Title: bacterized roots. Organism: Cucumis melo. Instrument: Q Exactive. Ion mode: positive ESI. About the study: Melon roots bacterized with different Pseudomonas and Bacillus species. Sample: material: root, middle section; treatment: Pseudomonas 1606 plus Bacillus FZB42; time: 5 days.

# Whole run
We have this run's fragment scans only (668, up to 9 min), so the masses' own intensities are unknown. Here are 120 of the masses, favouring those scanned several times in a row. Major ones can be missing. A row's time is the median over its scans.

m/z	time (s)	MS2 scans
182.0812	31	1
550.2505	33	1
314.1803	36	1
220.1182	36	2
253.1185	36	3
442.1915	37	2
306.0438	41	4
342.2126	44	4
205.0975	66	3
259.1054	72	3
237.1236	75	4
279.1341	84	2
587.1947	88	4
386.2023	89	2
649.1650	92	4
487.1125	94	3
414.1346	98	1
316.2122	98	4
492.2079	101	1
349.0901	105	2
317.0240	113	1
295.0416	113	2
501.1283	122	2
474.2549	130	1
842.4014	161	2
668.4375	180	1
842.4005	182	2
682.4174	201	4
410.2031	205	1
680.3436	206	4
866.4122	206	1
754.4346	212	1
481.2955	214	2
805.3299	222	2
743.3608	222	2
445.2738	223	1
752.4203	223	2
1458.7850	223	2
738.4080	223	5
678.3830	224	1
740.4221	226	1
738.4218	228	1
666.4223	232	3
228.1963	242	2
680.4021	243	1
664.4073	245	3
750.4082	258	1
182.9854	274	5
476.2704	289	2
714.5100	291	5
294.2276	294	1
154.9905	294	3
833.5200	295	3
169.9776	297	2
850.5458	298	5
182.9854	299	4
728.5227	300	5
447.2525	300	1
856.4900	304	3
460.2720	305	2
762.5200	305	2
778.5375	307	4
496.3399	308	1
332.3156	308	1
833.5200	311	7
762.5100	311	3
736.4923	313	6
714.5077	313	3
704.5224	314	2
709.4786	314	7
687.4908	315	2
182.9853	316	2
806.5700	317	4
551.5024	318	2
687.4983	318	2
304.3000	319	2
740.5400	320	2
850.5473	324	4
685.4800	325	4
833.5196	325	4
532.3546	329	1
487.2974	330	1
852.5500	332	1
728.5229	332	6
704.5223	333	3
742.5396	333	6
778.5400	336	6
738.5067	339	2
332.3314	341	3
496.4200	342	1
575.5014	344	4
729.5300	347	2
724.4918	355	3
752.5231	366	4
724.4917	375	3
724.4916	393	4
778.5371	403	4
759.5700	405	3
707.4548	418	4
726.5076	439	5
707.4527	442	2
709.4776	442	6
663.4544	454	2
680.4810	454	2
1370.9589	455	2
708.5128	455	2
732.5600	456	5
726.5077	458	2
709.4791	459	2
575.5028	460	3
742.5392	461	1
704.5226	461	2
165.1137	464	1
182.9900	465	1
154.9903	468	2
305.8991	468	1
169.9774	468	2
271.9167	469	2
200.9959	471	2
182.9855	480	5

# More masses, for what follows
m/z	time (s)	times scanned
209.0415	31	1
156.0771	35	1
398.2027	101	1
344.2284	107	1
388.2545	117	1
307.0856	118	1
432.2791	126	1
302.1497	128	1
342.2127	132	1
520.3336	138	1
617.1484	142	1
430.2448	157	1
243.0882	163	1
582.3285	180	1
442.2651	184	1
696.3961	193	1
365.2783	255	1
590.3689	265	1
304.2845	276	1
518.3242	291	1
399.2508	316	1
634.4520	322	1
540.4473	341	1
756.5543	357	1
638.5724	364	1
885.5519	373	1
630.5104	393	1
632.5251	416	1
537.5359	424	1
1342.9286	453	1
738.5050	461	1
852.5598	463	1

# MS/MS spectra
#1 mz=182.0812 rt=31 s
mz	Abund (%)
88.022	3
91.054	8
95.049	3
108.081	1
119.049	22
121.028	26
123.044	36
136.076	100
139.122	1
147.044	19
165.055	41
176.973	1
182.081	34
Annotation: Neutral formula C9H11NO3 ([M+H]+); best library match Tyrosine, SMILES NC(Cc1ccc(O)cc1)C(=O)O. Belongs to Organic acids and derivatives / Carboxylic acids and derivatives.
Annotated peaks: 182.081 = C9H12NO3+ precursor; 165.055 = C9H9O3+ (loss of NH3); 147.044 = C9H7O2+ (loss of H2O + NH3); 136.076 = C8H10NO+ (loss of CH2O2); 123.044 = C7H7O2+ (loss of C2H5NO); 119.049 = C8H7O+ (loss of CH5NO2); 95.049 = C6H7O+ (loss of C3H5NO2); 91.054 = C7H7+ (loss of C2H5NO3)

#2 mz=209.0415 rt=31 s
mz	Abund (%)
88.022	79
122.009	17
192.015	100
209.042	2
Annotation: Likely 2-amino-3-(dimethylcarbamothioylsulfanyl)propanoic acid, CN(C)C(=S)SCC(N)C(=O)O (C6H12N2O2S2, [M+H]+). Likely class: Carboxylic acids and derivatives.
Chance of each structure for C6H12N2O2S2 [M+H]+: 2-amino-3-(dimethylcarbamothioylsulfanyl)propanoic acid, CN(C)C(=S)SCC(N)C(=O)O 75%; something else 25%
Annotated peaks: 209.042 = C6H13N2O2S2+ precursor; 192.015 = C6H10NO2S2+ (loss of NH3); 122.009 = C3H8NS2+ (loss of C3H5NO2); 88.022 = C3H6NS+ (loss of C3H7NO2S)

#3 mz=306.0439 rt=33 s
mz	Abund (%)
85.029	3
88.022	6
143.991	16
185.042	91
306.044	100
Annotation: Likely CN(C)C(=S)SC1OC(CO)C(O)C(O)C1O (C9H17NO5S2, [M+Na]+).
Chance of each structure for C9H17NO5S2 [M+Na]+: CN(C)C(=S)SC1OC(CO)C(O)C(O)C1O 75%; something else 25%
Annotated peaks: 306.044 = C9H17NNaO5S2+ precursor; 143.991 = C3H7NNaS2+ (loss of C6H10O5); 88.022 = C3H6NS+

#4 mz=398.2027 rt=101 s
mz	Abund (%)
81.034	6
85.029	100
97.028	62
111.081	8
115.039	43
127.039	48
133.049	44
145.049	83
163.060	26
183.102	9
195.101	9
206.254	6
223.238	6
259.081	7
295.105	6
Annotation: Tentatively C=C(C)CCOC1OC(COC2OCC(O)C(O)C2O)C(O)C(O)C1O or a related isomer (C16H28O10, [M+NH4]+). Likely class: Fatty Acyls.
Chance of each structure for C16H28O10 [M+NH4]+: C=C(C)CCOC1OC(COC2OCC(O)C(O)C2O)C(O)C(O)C1O 8%; C=C(C)CCOC1OC(COC2OC(CO)C(O)C2O)C(O)C(O)C1O 5%; CCC=CCOC1OC(COC2OCC(O)C(O)C2O)C(O)C(O)C1O 5%; something else 82%
Annotated peaks: 195.101 = C11H15O3+; 183.102 = C10H15O3+; 163.060 = C6H11O5+; 145.049 = C6H9O4+; 133.049 = C5H9O4+; 127.039 = C6H7O3+; 115.039 = C5H7O3+; 111.081 = C7H11O+; 97.028 = C5H5O2+; 85.029 = C4H5O2+; 81.034 = C5H5O+

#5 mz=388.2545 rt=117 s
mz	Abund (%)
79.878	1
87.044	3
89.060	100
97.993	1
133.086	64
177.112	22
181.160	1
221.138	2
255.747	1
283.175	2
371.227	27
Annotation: Best structure, with high confidence: Octaethylene glycol, OCCOCCOCCOCCOCCOCCOCCOCCO (C16H34O9, [M+NH4]+). Likely class: Organooxygen compounds.
Chance of each structure for C16H34O9 [M+NH4]+: Octaethylene glycol, OCCOCCOCCOCCOCCOCCOCCOCCO 91%; something else 9%
Annotated peaks: 371.227 = C16H35O9+ (loss of NH3); 177.112 = C8H17O4+ from *CCOCCOCCOCCO; 133.086 = C6H13O3+ from *CCOCCOCCO; 89.060 = C4H9O2+ from *CCOCCO

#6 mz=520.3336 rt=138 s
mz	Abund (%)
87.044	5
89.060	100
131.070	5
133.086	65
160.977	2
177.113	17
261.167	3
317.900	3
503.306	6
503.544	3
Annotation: Putatively undecaethylene glycol (C22H46O12, [M+NH4]+): OCCOCCOCCOCCOCCOCCOCCOCCOCCOCCOCCO Isomers are not excluded. Class: Organic oxygen compounds > Organooxygen compounds.
Annotated peaks: 503.306 = C22H47O12+ (loss of NH3); 133.086 = C6H13O3+ from *CCOCCOCCO; 131.070 = C6H11O3+; 89.060 = C4H9O2+ from *CCOCCO; 87.044 = C4H7O2+

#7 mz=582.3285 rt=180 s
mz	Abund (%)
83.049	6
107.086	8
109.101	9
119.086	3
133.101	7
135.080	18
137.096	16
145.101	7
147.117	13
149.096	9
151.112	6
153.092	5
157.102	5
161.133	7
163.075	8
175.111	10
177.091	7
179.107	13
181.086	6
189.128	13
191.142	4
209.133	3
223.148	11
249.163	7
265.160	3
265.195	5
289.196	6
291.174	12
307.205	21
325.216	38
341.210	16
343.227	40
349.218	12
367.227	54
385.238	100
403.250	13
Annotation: Tentatively CC(=O)C1C(O)CC2(C)C3CC=C4C(CC(OC5OC(CO)C(O)C(O)C5O)C(=O)C4(C)C)C3(C)C(=O)CC12C or a related isomer (C30H44O10, [M+NH4]+). Likely class: Steroids and steroid derivatives.
Chance of each structure for C30H44O10 [M+NH4]+: CC(=O)C1C(O)CC2(C)C3CC=C4C(CC(OC5OC(CO)C(O)C(O)C5O)C(=O)C4(C)C)C3(C)C(=O)CC12C 39%; something else 61%
Annotated peaks: 403.250 = C27H33NO2+•; 385.238 = C24H33O4+ (loss of C6H15NO6); 343.227 = C22H31O3+; 341.210 = C22H29O3+; 325.216 = C22H29O2+; 307.205 = C22H27O+; 291.174 = C21H23O+; 289.196 = C22H25+; 265.195 = C20H25+; 249.163 = C19H21+; 223.148 = C17H19+; 189.128 = C13H17O+; 181.086 = C10H13O3+; 179.107 = C11H15O2+; 177.091 = C11H13O2+; 175.111 = C12H15O+; 163.075 = C10H11O2+; 161.133 = C12H17+; 157.102 = C12H13+; 153.092 = C9H13O2+; 151.112 = C10H15O+; 149.096 = C10H13O+; 147.117 = C11H15+; 145.101 = C11H13+; 137.096 = C9H13O+; 135.080 = C9H11O+; 133.101 = C10H13+; 109.101 = C8H13+; 107.086 = C8H11+; 83.049 = C5H7O+

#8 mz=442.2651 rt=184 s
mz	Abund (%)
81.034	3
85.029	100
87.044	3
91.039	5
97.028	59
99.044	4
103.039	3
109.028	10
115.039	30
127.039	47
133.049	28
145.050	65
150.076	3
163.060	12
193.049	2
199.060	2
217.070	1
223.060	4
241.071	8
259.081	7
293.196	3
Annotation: Level 2: 2-octoxy-6-[[(2S,3R,4S,5R)-3,4,5-trihydroxyoxan-2-yl]oxymethyl]oxane-3,4,5-triol | C19H36O10 | [M+NH4]+ | CCCCCCCCOC1OC(COC2OCC(O)C(O)C2O)C(O)C(O)C1O Isomers are not excluded. Compound class: Fatty Acyls.
Annotated peaks: 293.196 = C14H29O6+ (loss of C5H11NO4); 241.071 = C11H13O6+; 223.060 = C11H11O5+; 217.070 = C9H13O6+; 199.060 = C9H11O5+; 193.049 = C10H9O4+; 163.060 = C6H11O5+; 150.076 = C5H12NO4+; 145.050 = C6H9O4+; 133.049 = C5H9O4+; 127.039 = C6H7O3+; 115.039 = C5H7O3+; 109.028 = C6H5O2+; 103.039 = C4H7O3+; 99.044 = C5H7O2+; 97.028 = C5H5O2+; 91.039 = C3H7O3+; 87.044 = C4H7O2+; 85.029 = C4H5O2+

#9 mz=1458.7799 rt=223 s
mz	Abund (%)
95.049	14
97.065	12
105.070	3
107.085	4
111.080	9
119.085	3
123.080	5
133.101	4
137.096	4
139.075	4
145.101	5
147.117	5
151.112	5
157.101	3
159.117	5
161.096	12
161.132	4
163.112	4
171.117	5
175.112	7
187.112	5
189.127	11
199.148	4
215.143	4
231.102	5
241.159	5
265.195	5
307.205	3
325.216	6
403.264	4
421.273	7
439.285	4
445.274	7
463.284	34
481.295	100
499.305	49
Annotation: Tentatively Cucurbitacin B 2-O-beta-D-glucoside, CC(=O)OC(C)(C)C=CC(=O)C(C)(O)C1C(O)CC2(C)C3CC=C4C(CC(OC5OC(CO)C(O)C(O)C5O)C(=O)C4(C)C)C3(C)C(=O)CC12C or a related isomer (C38H56O13, [2M+NH4]+). Likely class: Steroids and steroid derivatives. Another ion of the same compound would help confirm this.
Annotated peaks: 499.305 = C30H43O6+; 481.295 = C30H41O5+; 463.284 = C30H39O4+; 445.274 = C30H37O3+; 439.285 = C28H39O4+; 421.273 = C28H37O3+; 325.216 = C22H29O2+; 265.195 = C20H25+; 241.159 = C17H21O+; 231.102 = C14H15O3+; 189.127 = C13H17O+; 187.112 = C13H15O+; 175.112 = C12H15O+; 171.117 = C13H15+; 163.112 = C11H15O+; 161.132 = C12H17+; 161.096 = C11H13O+; 159.117 = C12H15+; 151.112 = C10H15O+; 147.117 = C11H15+; 145.101 = C11H13+; 137.096 = C9H13O+; 123.080 = C8H11O+; 111.080 = C7H11O+; 97.065 = C6H9O+; 95.049 = C6H7O+

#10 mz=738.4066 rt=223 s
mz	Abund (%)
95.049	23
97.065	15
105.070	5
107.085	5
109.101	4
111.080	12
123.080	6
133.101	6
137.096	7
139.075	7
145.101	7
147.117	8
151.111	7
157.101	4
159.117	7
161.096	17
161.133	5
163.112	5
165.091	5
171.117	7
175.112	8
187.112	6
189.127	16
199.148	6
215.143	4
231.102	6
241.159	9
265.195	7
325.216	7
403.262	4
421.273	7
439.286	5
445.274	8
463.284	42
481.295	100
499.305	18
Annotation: Comes out with scan 9, and the two masses fit one molecule, C38H56O13, as [2M+NH4]+ there and [M+NH4]+ here. [M+NH4]+, C38H56O13, CC(=O)OC(C)(C)C=CC(=O)C(C)(O)C1C(O)CC2(C)C3CC=C4C(CC(OC5OC(CO)C(O)C(O)C5O)C(=O)C4(C)C)C3(C)C(=O)CC12C, Cucurbitacin B 2-O-beta-D-glucoside [level 2] No standard was run, so an isomer is possible. Class: Steroids and steroid derivatives.
Annotated peaks: 481.295 = C30H41O5+; 421.273 = C28H37O3+; 403.262 = C28H35O2+; 325.216 = C22H29O2+; 265.195 = C20H25+; 241.159 = C17H21O+; 231.102 = C14H15O3+; 215.143 = C15H19O+; 199.148 = C15H19+; 189.127 = C13H17O+; 187.112 = C13H15O+; 175.112 = C12H15O+; 171.117 = C13H15+; 165.091 = C10H13O2+; 163.112 = C11H15O+; 161.133 = C12H17+; 161.096 = C11H13O+; 159.117 = C12H15+; 157.101 = C12H13+; 151.111 = C10H15O+; 147.117 = C11H15+; 145.101 = C11H13+; 139.075 = C8H11O2+; 137.096 = C9H13O+; 133.101 = C10H13+; 123.080 = C8H11O+; 111.080 = C7H11O+; 109.101 = C8H13+; 107.085 = C8H11+; 97.065 = C6H9O+; 95.049 = C6H7O+

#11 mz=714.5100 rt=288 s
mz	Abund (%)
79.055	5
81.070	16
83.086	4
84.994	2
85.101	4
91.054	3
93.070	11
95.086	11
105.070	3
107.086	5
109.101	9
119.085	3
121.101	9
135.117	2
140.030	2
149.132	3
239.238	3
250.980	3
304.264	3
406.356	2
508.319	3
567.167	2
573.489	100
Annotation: phosphatidylethanolamine; PE 34:3; C39H72NO8P; [M+H]+. Sum composition; the individual chains are not resolved.
Annotated peaks: 573.489 = C37H65O4+ (loss of C2H8NO4P); 121.101 = C9H13+; 109.101 = C8H13+; 107.086 = C8H11+; 95.086 = C7H11+; 93.070 = C7H9+; 85.101 = C6H13+; 83.086 = C6H11+; 81.070 = C6H9+; 79.055 = C6H7+

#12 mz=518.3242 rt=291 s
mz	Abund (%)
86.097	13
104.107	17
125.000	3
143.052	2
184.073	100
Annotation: Fragments are those of a lysophosphatidylcholine. Mass fits LPC 18:3, C26H48NO7P, as [M+H]+. Double-bond position and branching are not determined.
Annotated peaks: 184.073 = C5H15NO4P+; 104.107 = C5H14NO+; 86.097 = C5H12N+

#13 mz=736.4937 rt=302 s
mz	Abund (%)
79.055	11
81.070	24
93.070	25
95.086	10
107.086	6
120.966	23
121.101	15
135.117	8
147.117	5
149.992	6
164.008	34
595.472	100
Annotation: Level 3: PE 36:6 | C41H70NO8P | [M+H]+.
Annotated peaks: 595.472 = C39H63O4+ (loss of C2H8NO4P); 147.117 = C11H15+; 135.117 = C10H15+; 121.101 = C9H13+; 107.086 = C8H11+; 95.086 = C7H11+; 93.070 = C7H9+; 81.070 = C6H9+; 79.055 = C6H7+

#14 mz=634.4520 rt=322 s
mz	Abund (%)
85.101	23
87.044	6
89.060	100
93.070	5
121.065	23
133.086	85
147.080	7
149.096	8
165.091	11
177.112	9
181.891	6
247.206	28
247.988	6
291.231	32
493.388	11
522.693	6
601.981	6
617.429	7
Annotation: C33H60O10, [M+NH4]+: Nonoxynol-9 or an isomer (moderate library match). C(COCCOCCOCCOCCO)OCCOCCOCCOCCOc1ccc(CCCCCCCCC)cc1. Belongs to Benzenoids / Phenol ethers.
Annotated peaks: 617.429 = C33H61O10+ (loss of NH3); 291.231 = C19H31O2+; 247.206 = C17H27O+; 177.112 = C8H17O4+; 165.091 = C10H13O2+; 149.096 = C10H13O+; 147.080 = C10H11O+; 133.086 = C6H13O3+; 121.065 = C8H9O+; 93.070 = C7H9+; 89.060 = C4H9O2+; 87.044 = C4H7O2+; 85.101 = C6H13+

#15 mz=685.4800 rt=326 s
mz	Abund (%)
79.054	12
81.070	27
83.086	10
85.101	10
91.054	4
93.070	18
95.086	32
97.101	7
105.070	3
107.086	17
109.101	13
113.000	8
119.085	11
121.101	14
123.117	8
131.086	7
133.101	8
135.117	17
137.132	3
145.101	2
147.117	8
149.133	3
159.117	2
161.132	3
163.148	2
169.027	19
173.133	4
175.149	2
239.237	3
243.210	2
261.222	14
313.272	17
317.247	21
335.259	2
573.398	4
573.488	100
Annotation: Tentatively CCC=CCC=CCC=CCCCCCCCC(=O)OC(COC(=O)CCCCCCCCCCCCCCC)COP(=O)(O)OC or a related isomer (C38H69O8P, [M+H]+). Likely class: Glycerophospholipids.
Annotated peaks: 573.488 = C37H65O4+ (loss of CH5O4P); 317.247 = C21H33O2+; 313.272 = C19H37O3+; 261.222 = C18H29O+; 169.027 = C4H10O5P+; 147.117 = C11H15+; 135.117 = C10H15+; 133.101 = C10H13+; 131.086 = C10H11+; 123.117 = C9H15+; 121.101 = C9H13+; 119.085 = C9H11+; 113.000 = CH6O4P+; 109.101 = C8H13+; 107.086 = C8H11+; 97.101 = C7H13+; 95.086 = C7H11+; 93.070 = C7H9+; 85.101 = C6H13+; 83.086 = C6H11+; 81.070 = C6H9+; 79.054 = C6H7+

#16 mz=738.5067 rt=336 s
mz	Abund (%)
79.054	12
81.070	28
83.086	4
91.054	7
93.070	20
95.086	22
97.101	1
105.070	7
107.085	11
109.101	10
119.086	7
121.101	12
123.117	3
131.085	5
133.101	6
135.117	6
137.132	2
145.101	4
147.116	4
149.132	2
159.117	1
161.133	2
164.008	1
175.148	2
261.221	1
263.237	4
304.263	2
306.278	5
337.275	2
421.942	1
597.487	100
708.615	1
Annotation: [M+H]+ of PE 36:5, C41H72NO8P (rule-based lipid annotation). Only the total of carbons and double bonds is known.
Annotated peaks: 597.487 = C39H65O4+ (loss of C2H8NO4P); 306.278 = C20H36NO+; 147.116 = C11H15+; 145.101 = C11H13+; 135.117 = C10H15+; 133.101 = C10H13+; 131.085 = C10H11+; 121.101 = C9H13+; 119.086 = C9H11+; 109.101 = C8H13+; 107.085 = C8H11+; 105.070 = C8H9+; 95.086 = C7H11+; 93.070 = C7H9+; 91.054 = C7H7+; 83.086 = C6H11+; 81.070 = C6H9+; 79.054 = C6H7+

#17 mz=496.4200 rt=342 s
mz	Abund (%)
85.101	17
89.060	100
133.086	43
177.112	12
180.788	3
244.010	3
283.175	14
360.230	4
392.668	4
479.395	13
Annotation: Tentatively 3,6,9,12,15,18-Hexaoxadotriacontan-1-ol, CCCCCCCCCCCCCCOCCOCCOCCOCCOCCOCCO or a related isomer (C26H54O7, [M+NH4]+). Likely class: Organooxygen compounds.
Annotated peaks: 479.395 = C26H55O7+ (loss of NH3); 283.175 = C12H27O7+; 85.101 = C6H13+

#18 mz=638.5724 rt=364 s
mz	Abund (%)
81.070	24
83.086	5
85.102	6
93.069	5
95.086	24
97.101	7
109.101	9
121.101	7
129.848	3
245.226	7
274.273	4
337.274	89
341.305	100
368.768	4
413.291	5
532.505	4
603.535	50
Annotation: Level 3: DG 18:0_18:2 | C39H72O5 | [M+NH4]+. Chain lengths come from the fragments; sn-positions and double-bond positions are open.
Annotated peaks: 603.535 = C39H71O4+ (loss of H2O + NH3); 341.305 = C21H41O3+; 337.274 = C21H37O3+; 245.226 = C18H29+; 121.101 = C9H13+; 109.101 = C8H13+; 97.101 = C7H13+; 95.086 = C7H11+; 93.069 = C7H9+; 85.102 = C6H13+; 83.086 = C6H11+; 81.070 = C6H9+

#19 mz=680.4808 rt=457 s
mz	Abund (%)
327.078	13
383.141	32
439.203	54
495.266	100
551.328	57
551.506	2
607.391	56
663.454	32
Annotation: Likely Tris(2,4-di-tert-butylphenyl)phosphate, CC(C)(C)c1ccc(OP(=O)(Oc2ccc(C(C)(C)C)cc2C(C)(C)C)Oc2ccc(C(C)(C)C)cc2C(C)(C)C)c(C(C)(C)C)c1 (C42H63O4P, [M+NH4]+). Likely class: Organic phosphoric acids and derivatives.
Chance of each structure for C42H63O4P [M+NH4]+: Tris(2,4-di-tert-butylphenyl)phosphate, CC(C)(C)c1ccc(OP(=O)(Oc2ccc(C(C)(C)C)cc2C(C)(C)C)Oc2ccc(C(C)(C)C)cc2C(C)(C)C)c(C(C)(C)C)c1 84%; something else 16%
Annotated peaks: 663.454 = C42H64O4P+ (loss of NH3); 607.391 = C38H56O4P+ (loss of C4H11N); 551.328 = C34H48O4P+ (loss of C8H19N); 495.266 = C30H40O4P+ (loss of C12H27N); 439.203 = C26H32O4P+; 383.141 = C22H24O4P+; 327.078 = C18H16O4P+

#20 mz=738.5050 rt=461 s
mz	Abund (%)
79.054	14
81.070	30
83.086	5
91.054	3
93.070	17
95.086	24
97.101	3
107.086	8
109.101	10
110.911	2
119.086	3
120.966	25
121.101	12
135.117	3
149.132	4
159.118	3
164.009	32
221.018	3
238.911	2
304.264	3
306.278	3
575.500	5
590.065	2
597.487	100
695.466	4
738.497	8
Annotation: Likely the lipid PE 34:2 (C39H74NO8P, [M+Na]+). Another ion of the same compound would help confirm this.
Annotated peaks: 738.497 = C39H74NNaO8P+ precursor; 575.500 = C35H68NaO4+ (loss of C4H6NO4P); 164.009 = C2H8NNaO4P+; 121.101 = C9H13+; 109.101 = C8H13+; 107.086 = C8H11+; 95.086 = C7H11+; 93.070 = C7H9+; 83.086 = C6H11+; 81.070 = C6H9+; 79.054 = C6H7+

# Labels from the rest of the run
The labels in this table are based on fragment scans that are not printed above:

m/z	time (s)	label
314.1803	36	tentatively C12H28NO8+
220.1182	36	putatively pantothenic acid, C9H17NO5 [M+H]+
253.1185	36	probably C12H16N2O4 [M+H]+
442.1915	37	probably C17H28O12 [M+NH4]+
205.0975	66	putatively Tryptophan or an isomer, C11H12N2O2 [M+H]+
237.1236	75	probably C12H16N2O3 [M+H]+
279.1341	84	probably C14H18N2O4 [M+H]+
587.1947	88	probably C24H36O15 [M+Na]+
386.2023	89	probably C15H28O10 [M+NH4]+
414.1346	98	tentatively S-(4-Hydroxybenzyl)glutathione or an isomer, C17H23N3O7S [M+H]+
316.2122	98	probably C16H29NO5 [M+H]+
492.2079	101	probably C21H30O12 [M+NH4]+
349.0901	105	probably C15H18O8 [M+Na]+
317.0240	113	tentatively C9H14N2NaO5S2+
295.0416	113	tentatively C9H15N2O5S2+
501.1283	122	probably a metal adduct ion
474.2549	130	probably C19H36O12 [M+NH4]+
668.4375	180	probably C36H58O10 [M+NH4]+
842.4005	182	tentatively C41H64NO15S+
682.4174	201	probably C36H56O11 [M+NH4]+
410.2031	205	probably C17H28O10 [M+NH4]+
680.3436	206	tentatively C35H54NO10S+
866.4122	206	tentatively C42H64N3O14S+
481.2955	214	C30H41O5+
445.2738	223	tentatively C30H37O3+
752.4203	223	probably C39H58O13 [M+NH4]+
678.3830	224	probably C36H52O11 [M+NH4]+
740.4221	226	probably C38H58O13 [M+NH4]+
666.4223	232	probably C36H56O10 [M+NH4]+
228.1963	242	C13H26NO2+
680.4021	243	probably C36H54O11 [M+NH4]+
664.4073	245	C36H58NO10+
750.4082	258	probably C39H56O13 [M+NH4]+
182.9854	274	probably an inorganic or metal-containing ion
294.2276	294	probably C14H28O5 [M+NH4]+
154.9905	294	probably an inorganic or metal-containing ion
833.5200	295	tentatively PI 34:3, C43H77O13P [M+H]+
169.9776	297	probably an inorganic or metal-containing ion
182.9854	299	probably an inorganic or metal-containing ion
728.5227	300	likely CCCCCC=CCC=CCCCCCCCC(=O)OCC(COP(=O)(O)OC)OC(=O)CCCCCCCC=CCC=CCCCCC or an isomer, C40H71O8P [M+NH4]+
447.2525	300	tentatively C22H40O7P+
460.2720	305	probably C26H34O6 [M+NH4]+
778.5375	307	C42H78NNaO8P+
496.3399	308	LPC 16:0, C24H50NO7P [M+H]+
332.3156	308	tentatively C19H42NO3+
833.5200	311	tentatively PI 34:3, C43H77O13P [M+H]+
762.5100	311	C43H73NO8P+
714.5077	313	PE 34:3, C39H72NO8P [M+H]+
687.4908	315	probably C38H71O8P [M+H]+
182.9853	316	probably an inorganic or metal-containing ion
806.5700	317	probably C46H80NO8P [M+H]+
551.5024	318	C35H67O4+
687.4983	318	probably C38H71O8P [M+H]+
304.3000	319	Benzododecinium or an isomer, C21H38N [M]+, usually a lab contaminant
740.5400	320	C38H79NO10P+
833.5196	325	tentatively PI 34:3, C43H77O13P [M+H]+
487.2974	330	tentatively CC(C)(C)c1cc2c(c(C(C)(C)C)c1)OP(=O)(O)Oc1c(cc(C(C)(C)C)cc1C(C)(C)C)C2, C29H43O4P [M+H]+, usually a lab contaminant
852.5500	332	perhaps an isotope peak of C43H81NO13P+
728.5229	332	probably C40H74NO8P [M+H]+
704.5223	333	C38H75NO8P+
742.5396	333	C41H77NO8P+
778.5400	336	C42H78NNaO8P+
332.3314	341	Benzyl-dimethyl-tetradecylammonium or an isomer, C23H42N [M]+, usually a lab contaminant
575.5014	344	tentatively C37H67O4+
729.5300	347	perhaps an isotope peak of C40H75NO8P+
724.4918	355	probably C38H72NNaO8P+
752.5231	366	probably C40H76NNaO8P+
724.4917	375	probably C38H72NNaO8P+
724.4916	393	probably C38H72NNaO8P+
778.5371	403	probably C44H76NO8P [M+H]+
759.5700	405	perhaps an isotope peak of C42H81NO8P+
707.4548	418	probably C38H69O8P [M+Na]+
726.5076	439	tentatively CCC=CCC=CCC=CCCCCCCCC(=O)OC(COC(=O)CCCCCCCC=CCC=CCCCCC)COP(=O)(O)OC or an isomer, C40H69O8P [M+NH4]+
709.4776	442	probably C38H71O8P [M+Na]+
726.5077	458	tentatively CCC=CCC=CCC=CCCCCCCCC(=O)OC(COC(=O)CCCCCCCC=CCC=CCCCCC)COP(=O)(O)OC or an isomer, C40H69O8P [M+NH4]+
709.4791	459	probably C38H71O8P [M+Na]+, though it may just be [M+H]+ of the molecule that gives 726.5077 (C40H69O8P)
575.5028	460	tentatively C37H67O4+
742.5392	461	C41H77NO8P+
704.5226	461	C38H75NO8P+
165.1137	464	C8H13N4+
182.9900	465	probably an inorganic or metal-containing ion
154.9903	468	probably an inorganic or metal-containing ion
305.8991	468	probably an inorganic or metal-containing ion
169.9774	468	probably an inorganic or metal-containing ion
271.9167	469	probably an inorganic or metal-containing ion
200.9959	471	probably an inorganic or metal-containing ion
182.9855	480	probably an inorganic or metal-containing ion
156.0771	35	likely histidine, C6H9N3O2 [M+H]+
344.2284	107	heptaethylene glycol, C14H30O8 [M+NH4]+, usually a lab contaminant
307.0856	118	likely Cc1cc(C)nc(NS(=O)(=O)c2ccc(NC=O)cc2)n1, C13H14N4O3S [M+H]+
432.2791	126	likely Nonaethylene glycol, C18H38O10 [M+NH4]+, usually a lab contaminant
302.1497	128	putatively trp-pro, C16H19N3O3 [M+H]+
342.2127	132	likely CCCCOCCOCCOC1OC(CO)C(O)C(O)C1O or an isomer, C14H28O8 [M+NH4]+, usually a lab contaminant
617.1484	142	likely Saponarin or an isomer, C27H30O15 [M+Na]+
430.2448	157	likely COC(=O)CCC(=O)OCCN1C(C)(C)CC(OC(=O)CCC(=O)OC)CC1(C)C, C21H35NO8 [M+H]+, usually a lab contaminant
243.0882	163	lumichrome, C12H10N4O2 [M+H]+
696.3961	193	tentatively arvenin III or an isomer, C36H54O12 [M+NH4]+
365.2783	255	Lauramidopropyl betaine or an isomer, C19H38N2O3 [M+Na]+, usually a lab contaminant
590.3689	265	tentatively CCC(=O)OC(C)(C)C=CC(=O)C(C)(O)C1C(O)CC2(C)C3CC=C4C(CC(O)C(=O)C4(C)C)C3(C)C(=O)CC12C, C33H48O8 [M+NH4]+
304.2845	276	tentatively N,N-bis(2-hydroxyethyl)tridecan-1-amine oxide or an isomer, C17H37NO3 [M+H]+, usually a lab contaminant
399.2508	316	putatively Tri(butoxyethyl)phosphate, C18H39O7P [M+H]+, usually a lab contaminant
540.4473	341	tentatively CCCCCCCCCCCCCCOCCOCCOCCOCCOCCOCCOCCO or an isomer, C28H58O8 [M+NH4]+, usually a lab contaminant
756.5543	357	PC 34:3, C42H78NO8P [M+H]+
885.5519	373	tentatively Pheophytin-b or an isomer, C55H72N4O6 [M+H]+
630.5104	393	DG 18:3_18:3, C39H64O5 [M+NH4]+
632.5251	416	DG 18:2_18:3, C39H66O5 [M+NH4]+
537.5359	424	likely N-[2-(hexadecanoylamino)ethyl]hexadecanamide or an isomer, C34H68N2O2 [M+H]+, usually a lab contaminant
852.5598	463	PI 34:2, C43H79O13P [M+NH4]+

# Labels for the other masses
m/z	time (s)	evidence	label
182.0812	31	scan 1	putatively Tyrosine, C9H11NO3 [M+H]+
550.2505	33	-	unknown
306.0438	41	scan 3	likely CN(C)C(=S)SC1OC(CO)C(O)C(O)C1O, C9H17NO5S2 [M+Na]+
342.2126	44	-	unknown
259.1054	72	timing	probably [M+Na]+ of the molecule that gives 237.1236 (C12H16N2O3)
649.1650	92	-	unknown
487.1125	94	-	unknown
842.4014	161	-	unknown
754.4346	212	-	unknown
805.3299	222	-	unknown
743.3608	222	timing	probably [M+Na]+ of the molecule that gives 738.4080 (putatively Cucurbitacin B 2-O-beta-D-glucoside or an isomer)
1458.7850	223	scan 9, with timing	probably [2M+NH4]+ of the molecule that gives 738.4080 (putatively Cucurbitacin B 2-O-beta-D-glucoside or an isomer)
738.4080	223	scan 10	putatively Cucurbitacin B 2-O-beta-D-glucoside or an isomer, C38H56O13 [M+NH4]+
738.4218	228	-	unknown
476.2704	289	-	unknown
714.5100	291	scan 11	PE 34:3, C39H72NO8P [M+H]+
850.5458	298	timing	probably [M+NH4]+ of the molecule that gives 833.5200 (tentatively PI 34:3)
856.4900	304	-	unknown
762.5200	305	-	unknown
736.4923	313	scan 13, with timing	PE 36:6, C41H70NO8P [M+H]+, though it may just be [M+Na]+ of the molecule that gives 714.5077 (PE 34:3)
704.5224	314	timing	probably [M+NH4]+ of the molecule that gives 687.4983 (C38H71O8P)
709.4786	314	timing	probably [M+Na]+ of the molecule that gives 687.4983 (C38H71O8P)
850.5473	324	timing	probably [M+NH4]+ of the molecule that gives 833.5196 (tentatively PI 34:3)
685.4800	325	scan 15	tentatively CCC=CCC=CCC=CCCCCCCCC(=O)OC(COC(=O)CCCCCCCCCCCCCCC)COP(=O)(O)OC or an isomer, C38H69O8P [M+H]+
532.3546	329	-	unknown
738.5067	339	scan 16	PE 36:5, C41H72NO8P [M+H]+
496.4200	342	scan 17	tentatively 3,6,9,12,15,18-Hexaoxadotriacontan-1-ol or an isomer, C26H54O7 [M+NH4]+, usually a lab contaminant
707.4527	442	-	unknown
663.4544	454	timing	probably [M+H]+ of the molecule that gives 680.4810 (likely Tris(2,4-di-tert-butylphenyl)phosphate), usually a lab contaminant
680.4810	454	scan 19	likely Tris(2,4-di-tert-butylphenyl)phosphate, C42H63O4P [M+NH4]+, usually a lab contaminant
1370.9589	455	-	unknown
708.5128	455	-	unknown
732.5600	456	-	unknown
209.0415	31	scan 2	likely 2-amino-3-(dimethylcarbamothioylsulfanyl)propanoic acid, C6H12N2O2S2 [M+H]+
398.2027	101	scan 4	tentatively C=C(C)CCOC1OC(COC2OCC(O)C(O)C2O)C(O)C(O)C1O or an isomer, C16H28O10 [M+NH4]+
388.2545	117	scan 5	Octaethylene glycol, C16H34O9 [M+NH4]+, usually a lab contaminant
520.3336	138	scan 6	putatively undecaethylene glycol, C22H46O12 [M+NH4]+, usually a lab contaminant
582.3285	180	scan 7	tentatively CC(=O)C1C(O)CC2(C)C3CC=C4C(CC(OC5OC(CO)C(O)C(O)C5O)C(=O)C4(C)C)C3(C)C(=O)CC12C or an isomer, C30H44O10 [M+NH4]+
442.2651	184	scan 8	putatively 2-octoxy-6-[[(2S,3R,4S,5R)-3,4,5-trihydroxyoxan-2-yl]oxymethyl]oxane-3,4,5-triol or an isomer, C19H36O10 [M+NH4]+
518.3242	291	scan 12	LPC 18:3, C26H48NO7P [M+H]+
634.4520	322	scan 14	tentatively Nonoxynol-9 or an isomer, C33H60O10 [M+NH4]+, usually a lab contaminant
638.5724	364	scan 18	DG 18:0_18:2, C39H72O5 [M+NH4]+
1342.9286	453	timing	probably [2M+NH4]+ of the molecule that gives 680.4810 (likely Tris(2,4-di-tert-butylphenyl)phosphate), usually a lab contaminant
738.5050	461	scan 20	likely PE 34:2, C39H74NO8P [M+Na]+

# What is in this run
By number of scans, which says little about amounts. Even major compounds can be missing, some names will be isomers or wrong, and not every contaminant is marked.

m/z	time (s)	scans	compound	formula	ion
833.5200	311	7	tentatively PI 34:3	C43H77O13P	[M+H]+
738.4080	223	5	putatively Cucurbitacin B 2-O-beta-D-glucoside or an isomer	C38H56O13	[M+NH4]+
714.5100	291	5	PE 34:3	C39H72NO8P	[M+H]+
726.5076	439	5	tentatively CCC=CCC=CCC=CCCCCCCCC(=O)OC(COC(=O)CCCCCCCC=CCC=CCCCCC)COP(=O)(O)OC or an isomer	C40H69O8P	[M+NH4]+
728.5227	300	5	likely CCCCCC=CCC=CCCCCCCCC(=O)OCC(COP(=O)(O)OC)OC(=O)CCCCCCCC=CCC=CCCCCC or an isomer	C40H71O8P	[M+NH4]+
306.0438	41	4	likely CN(C)C(=S)SC1OC(CO)C(O)C(O)C1O	C9H17NO5S2	[M+Na]+
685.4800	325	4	tentatively CCC=CCC=CCC=CCCCCCCCC(=O)OC(COC(=O)CCCCCCCCCCCCCCC)COP(=O)(O)OC or an isomer	C38H69O8P	[M+H]+
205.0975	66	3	putatively Tryptophan or an isomer	C11H12N2O2	[M+H]+
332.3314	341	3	Benzyl-dimethyl-tetradecylammonium or an isomer, usually a lab contaminant	C23H42N	[M]+
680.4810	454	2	likely Tris(2,4-di-tert-butylphenyl)phosphate, usually a lab contaminant	C42H63O4P	[M+NH4]+
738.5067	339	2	PE 36:5	C41H72NO8P	[M+H]+
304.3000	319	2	Benzododecinium or an isomer, usually a lab contaminant	C21H38N	[M]+
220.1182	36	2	putatively pantothenic acid	C9H17NO5	[M+H]+
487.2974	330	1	tentatively CC(C)(C)c1cc2c(c(C(C)(C)C)c1)OP(=O)(O)Oc1c(cc(C(C)(C)C)cc1C(C)(C)C)C2, usually a lab contaminant	C29H43O4P	[M+H]+
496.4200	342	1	tentatively 3,6,9,12,15,18-Hexaoxadotriacontan-1-ol or an isomer, usually a lab contaminant	C26H54O7	[M+NH4]+
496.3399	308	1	LPC 16:0	C24H50NO7P	[M+H]+
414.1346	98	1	tentatively S-(4-Hydroxybenzyl)glutathione or an isomer	C17H23N3O7S	[M+H]+
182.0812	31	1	putatively Tyrosine	C9H11NO3	[M+H]+
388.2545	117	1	Octaethylene glycol, usually a lab contaminant	C16H34O9	[M+NH4]+
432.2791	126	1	likely Nonaethylene glycol, usually a lab contaminant	C18H38O10	[M+NH4]+
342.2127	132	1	likely CCCCOCCOCCOC1OC(CO)C(O)C(O)C1O or an isomer, usually a lab contaminant	C14H28O8	[M+NH4]+
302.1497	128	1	putatively trp-pro	C16H19N3O3	[M+H]+
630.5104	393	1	DG 18:3_18:3	C39H64O5	[M+NH4]+
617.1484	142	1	likely Saponarin or an isomer	C27H30O15	[M+Na]+
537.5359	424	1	likely N-[2-(hexadecanoylamino)ethyl]hexadecanamide or an isomer, usually a lab contaminant	C34H68N2O2	[M+H]+
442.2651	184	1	putatively 2-octoxy-6-[[(2S,3R,4S,5R)-3,4,5-trihydroxyoxan-2-yl]oxymethyl]oxane-3,4,5-triol or an isomer	C19H36O10	[M+NH4]+
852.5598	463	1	PI 34:2	C43H79O13P	[M+NH4]+
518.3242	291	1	LPC 18:3	C26H48NO7P	[M+H]+
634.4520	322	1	tentatively Nonoxynol-9 or an isomer, usually a lab contaminant	C33H60O10	[M+NH4]+
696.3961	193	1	tentatively arvenin III or an isomer	C36H54O12	[M+NH4]+
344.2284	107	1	heptaethylene glycol, usually a lab contaminant	C14H30O8	[M+NH4]+
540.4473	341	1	tentatively CCCCCCCCCCCCCCOCCOCCOCCOCCOCCOCCOCCO or an isomer, usually a lab contaminant	C28H58O8	[M+NH4]+
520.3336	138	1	putatively undecaethylene glycol, usually a lab contaminant	C22H46O12	[M+NH4]+
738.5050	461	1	likely PE 34:2	C39H74NO8P	[M+Na]+
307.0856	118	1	likely Cc1cc(C)nc(NS(=O)(=O)c2ccc(NC=O)cc2)n1	C13H14N4O3S	[M+H]+
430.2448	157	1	likely COC(=O)CCC(=O)OCCN1C(C)(C)CC(OC(=O)CCC(=O)OC)CC1(C)C, usually a lab contaminant	C21H35NO8	[M+H]+
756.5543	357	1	PC 34:3	C42H78NO8P	[M+H]+
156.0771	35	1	likely histidine	C6H9N3O2	[M+H]+
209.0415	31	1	likely 2-amino-3-(dimethylcarbamothioylsulfanyl)propanoic acid	C6H12N2O2S2	[M+H]+
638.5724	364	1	DG 18:0_18:2	C39H72O5	[M+NH4]+
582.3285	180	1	tentatively CC(=O)C1C(O)CC2(C)C3CC=C4C(CC(OC5OC(CO)C(O)C(O)C5O)C(=O)C4(C)C)C3(C)C(=O)CC12C or an isomer	C30H44O10	[M+NH4]+
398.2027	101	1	tentatively C=C(C)CCOC1OC(COC2OCC(O)C(O)C2O)C(O)C(O)C1O or an isomer	C16H28O10	[M+NH4]+
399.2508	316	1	putatively Tri(butoxyethyl)phosphate, usually a lab contaminant	C18H39O7P	[M+H]+
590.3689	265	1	tentatively CCC(=O)OC(C)(C)C=CC(=O)C(C)(O)C1C(O)CC2(C)C3CC=C4C(CC(O)C(=O)C4(C)C)C3(C)C(=O)CC12C	C33H48O8	[M+NH4]+
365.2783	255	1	Lauramidopropyl betaine or an isomer, usually a lab contaminant	C19H38N2O3	[M+Na]+
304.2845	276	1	tentatively N,N-bis(2-hydroxyethyl)tridecan-1-amine oxide or an isomer, usually a lab contaminant	C17H37NO3	[M+H]+
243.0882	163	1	lumichrome	C12H10N4O2	[M+H]+
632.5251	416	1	DG 18:2_18:3	C39H66O5	[M+NH4]+
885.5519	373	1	tentatively Pheophytin-b or an isomer	C55H72N4O6	[M+H]+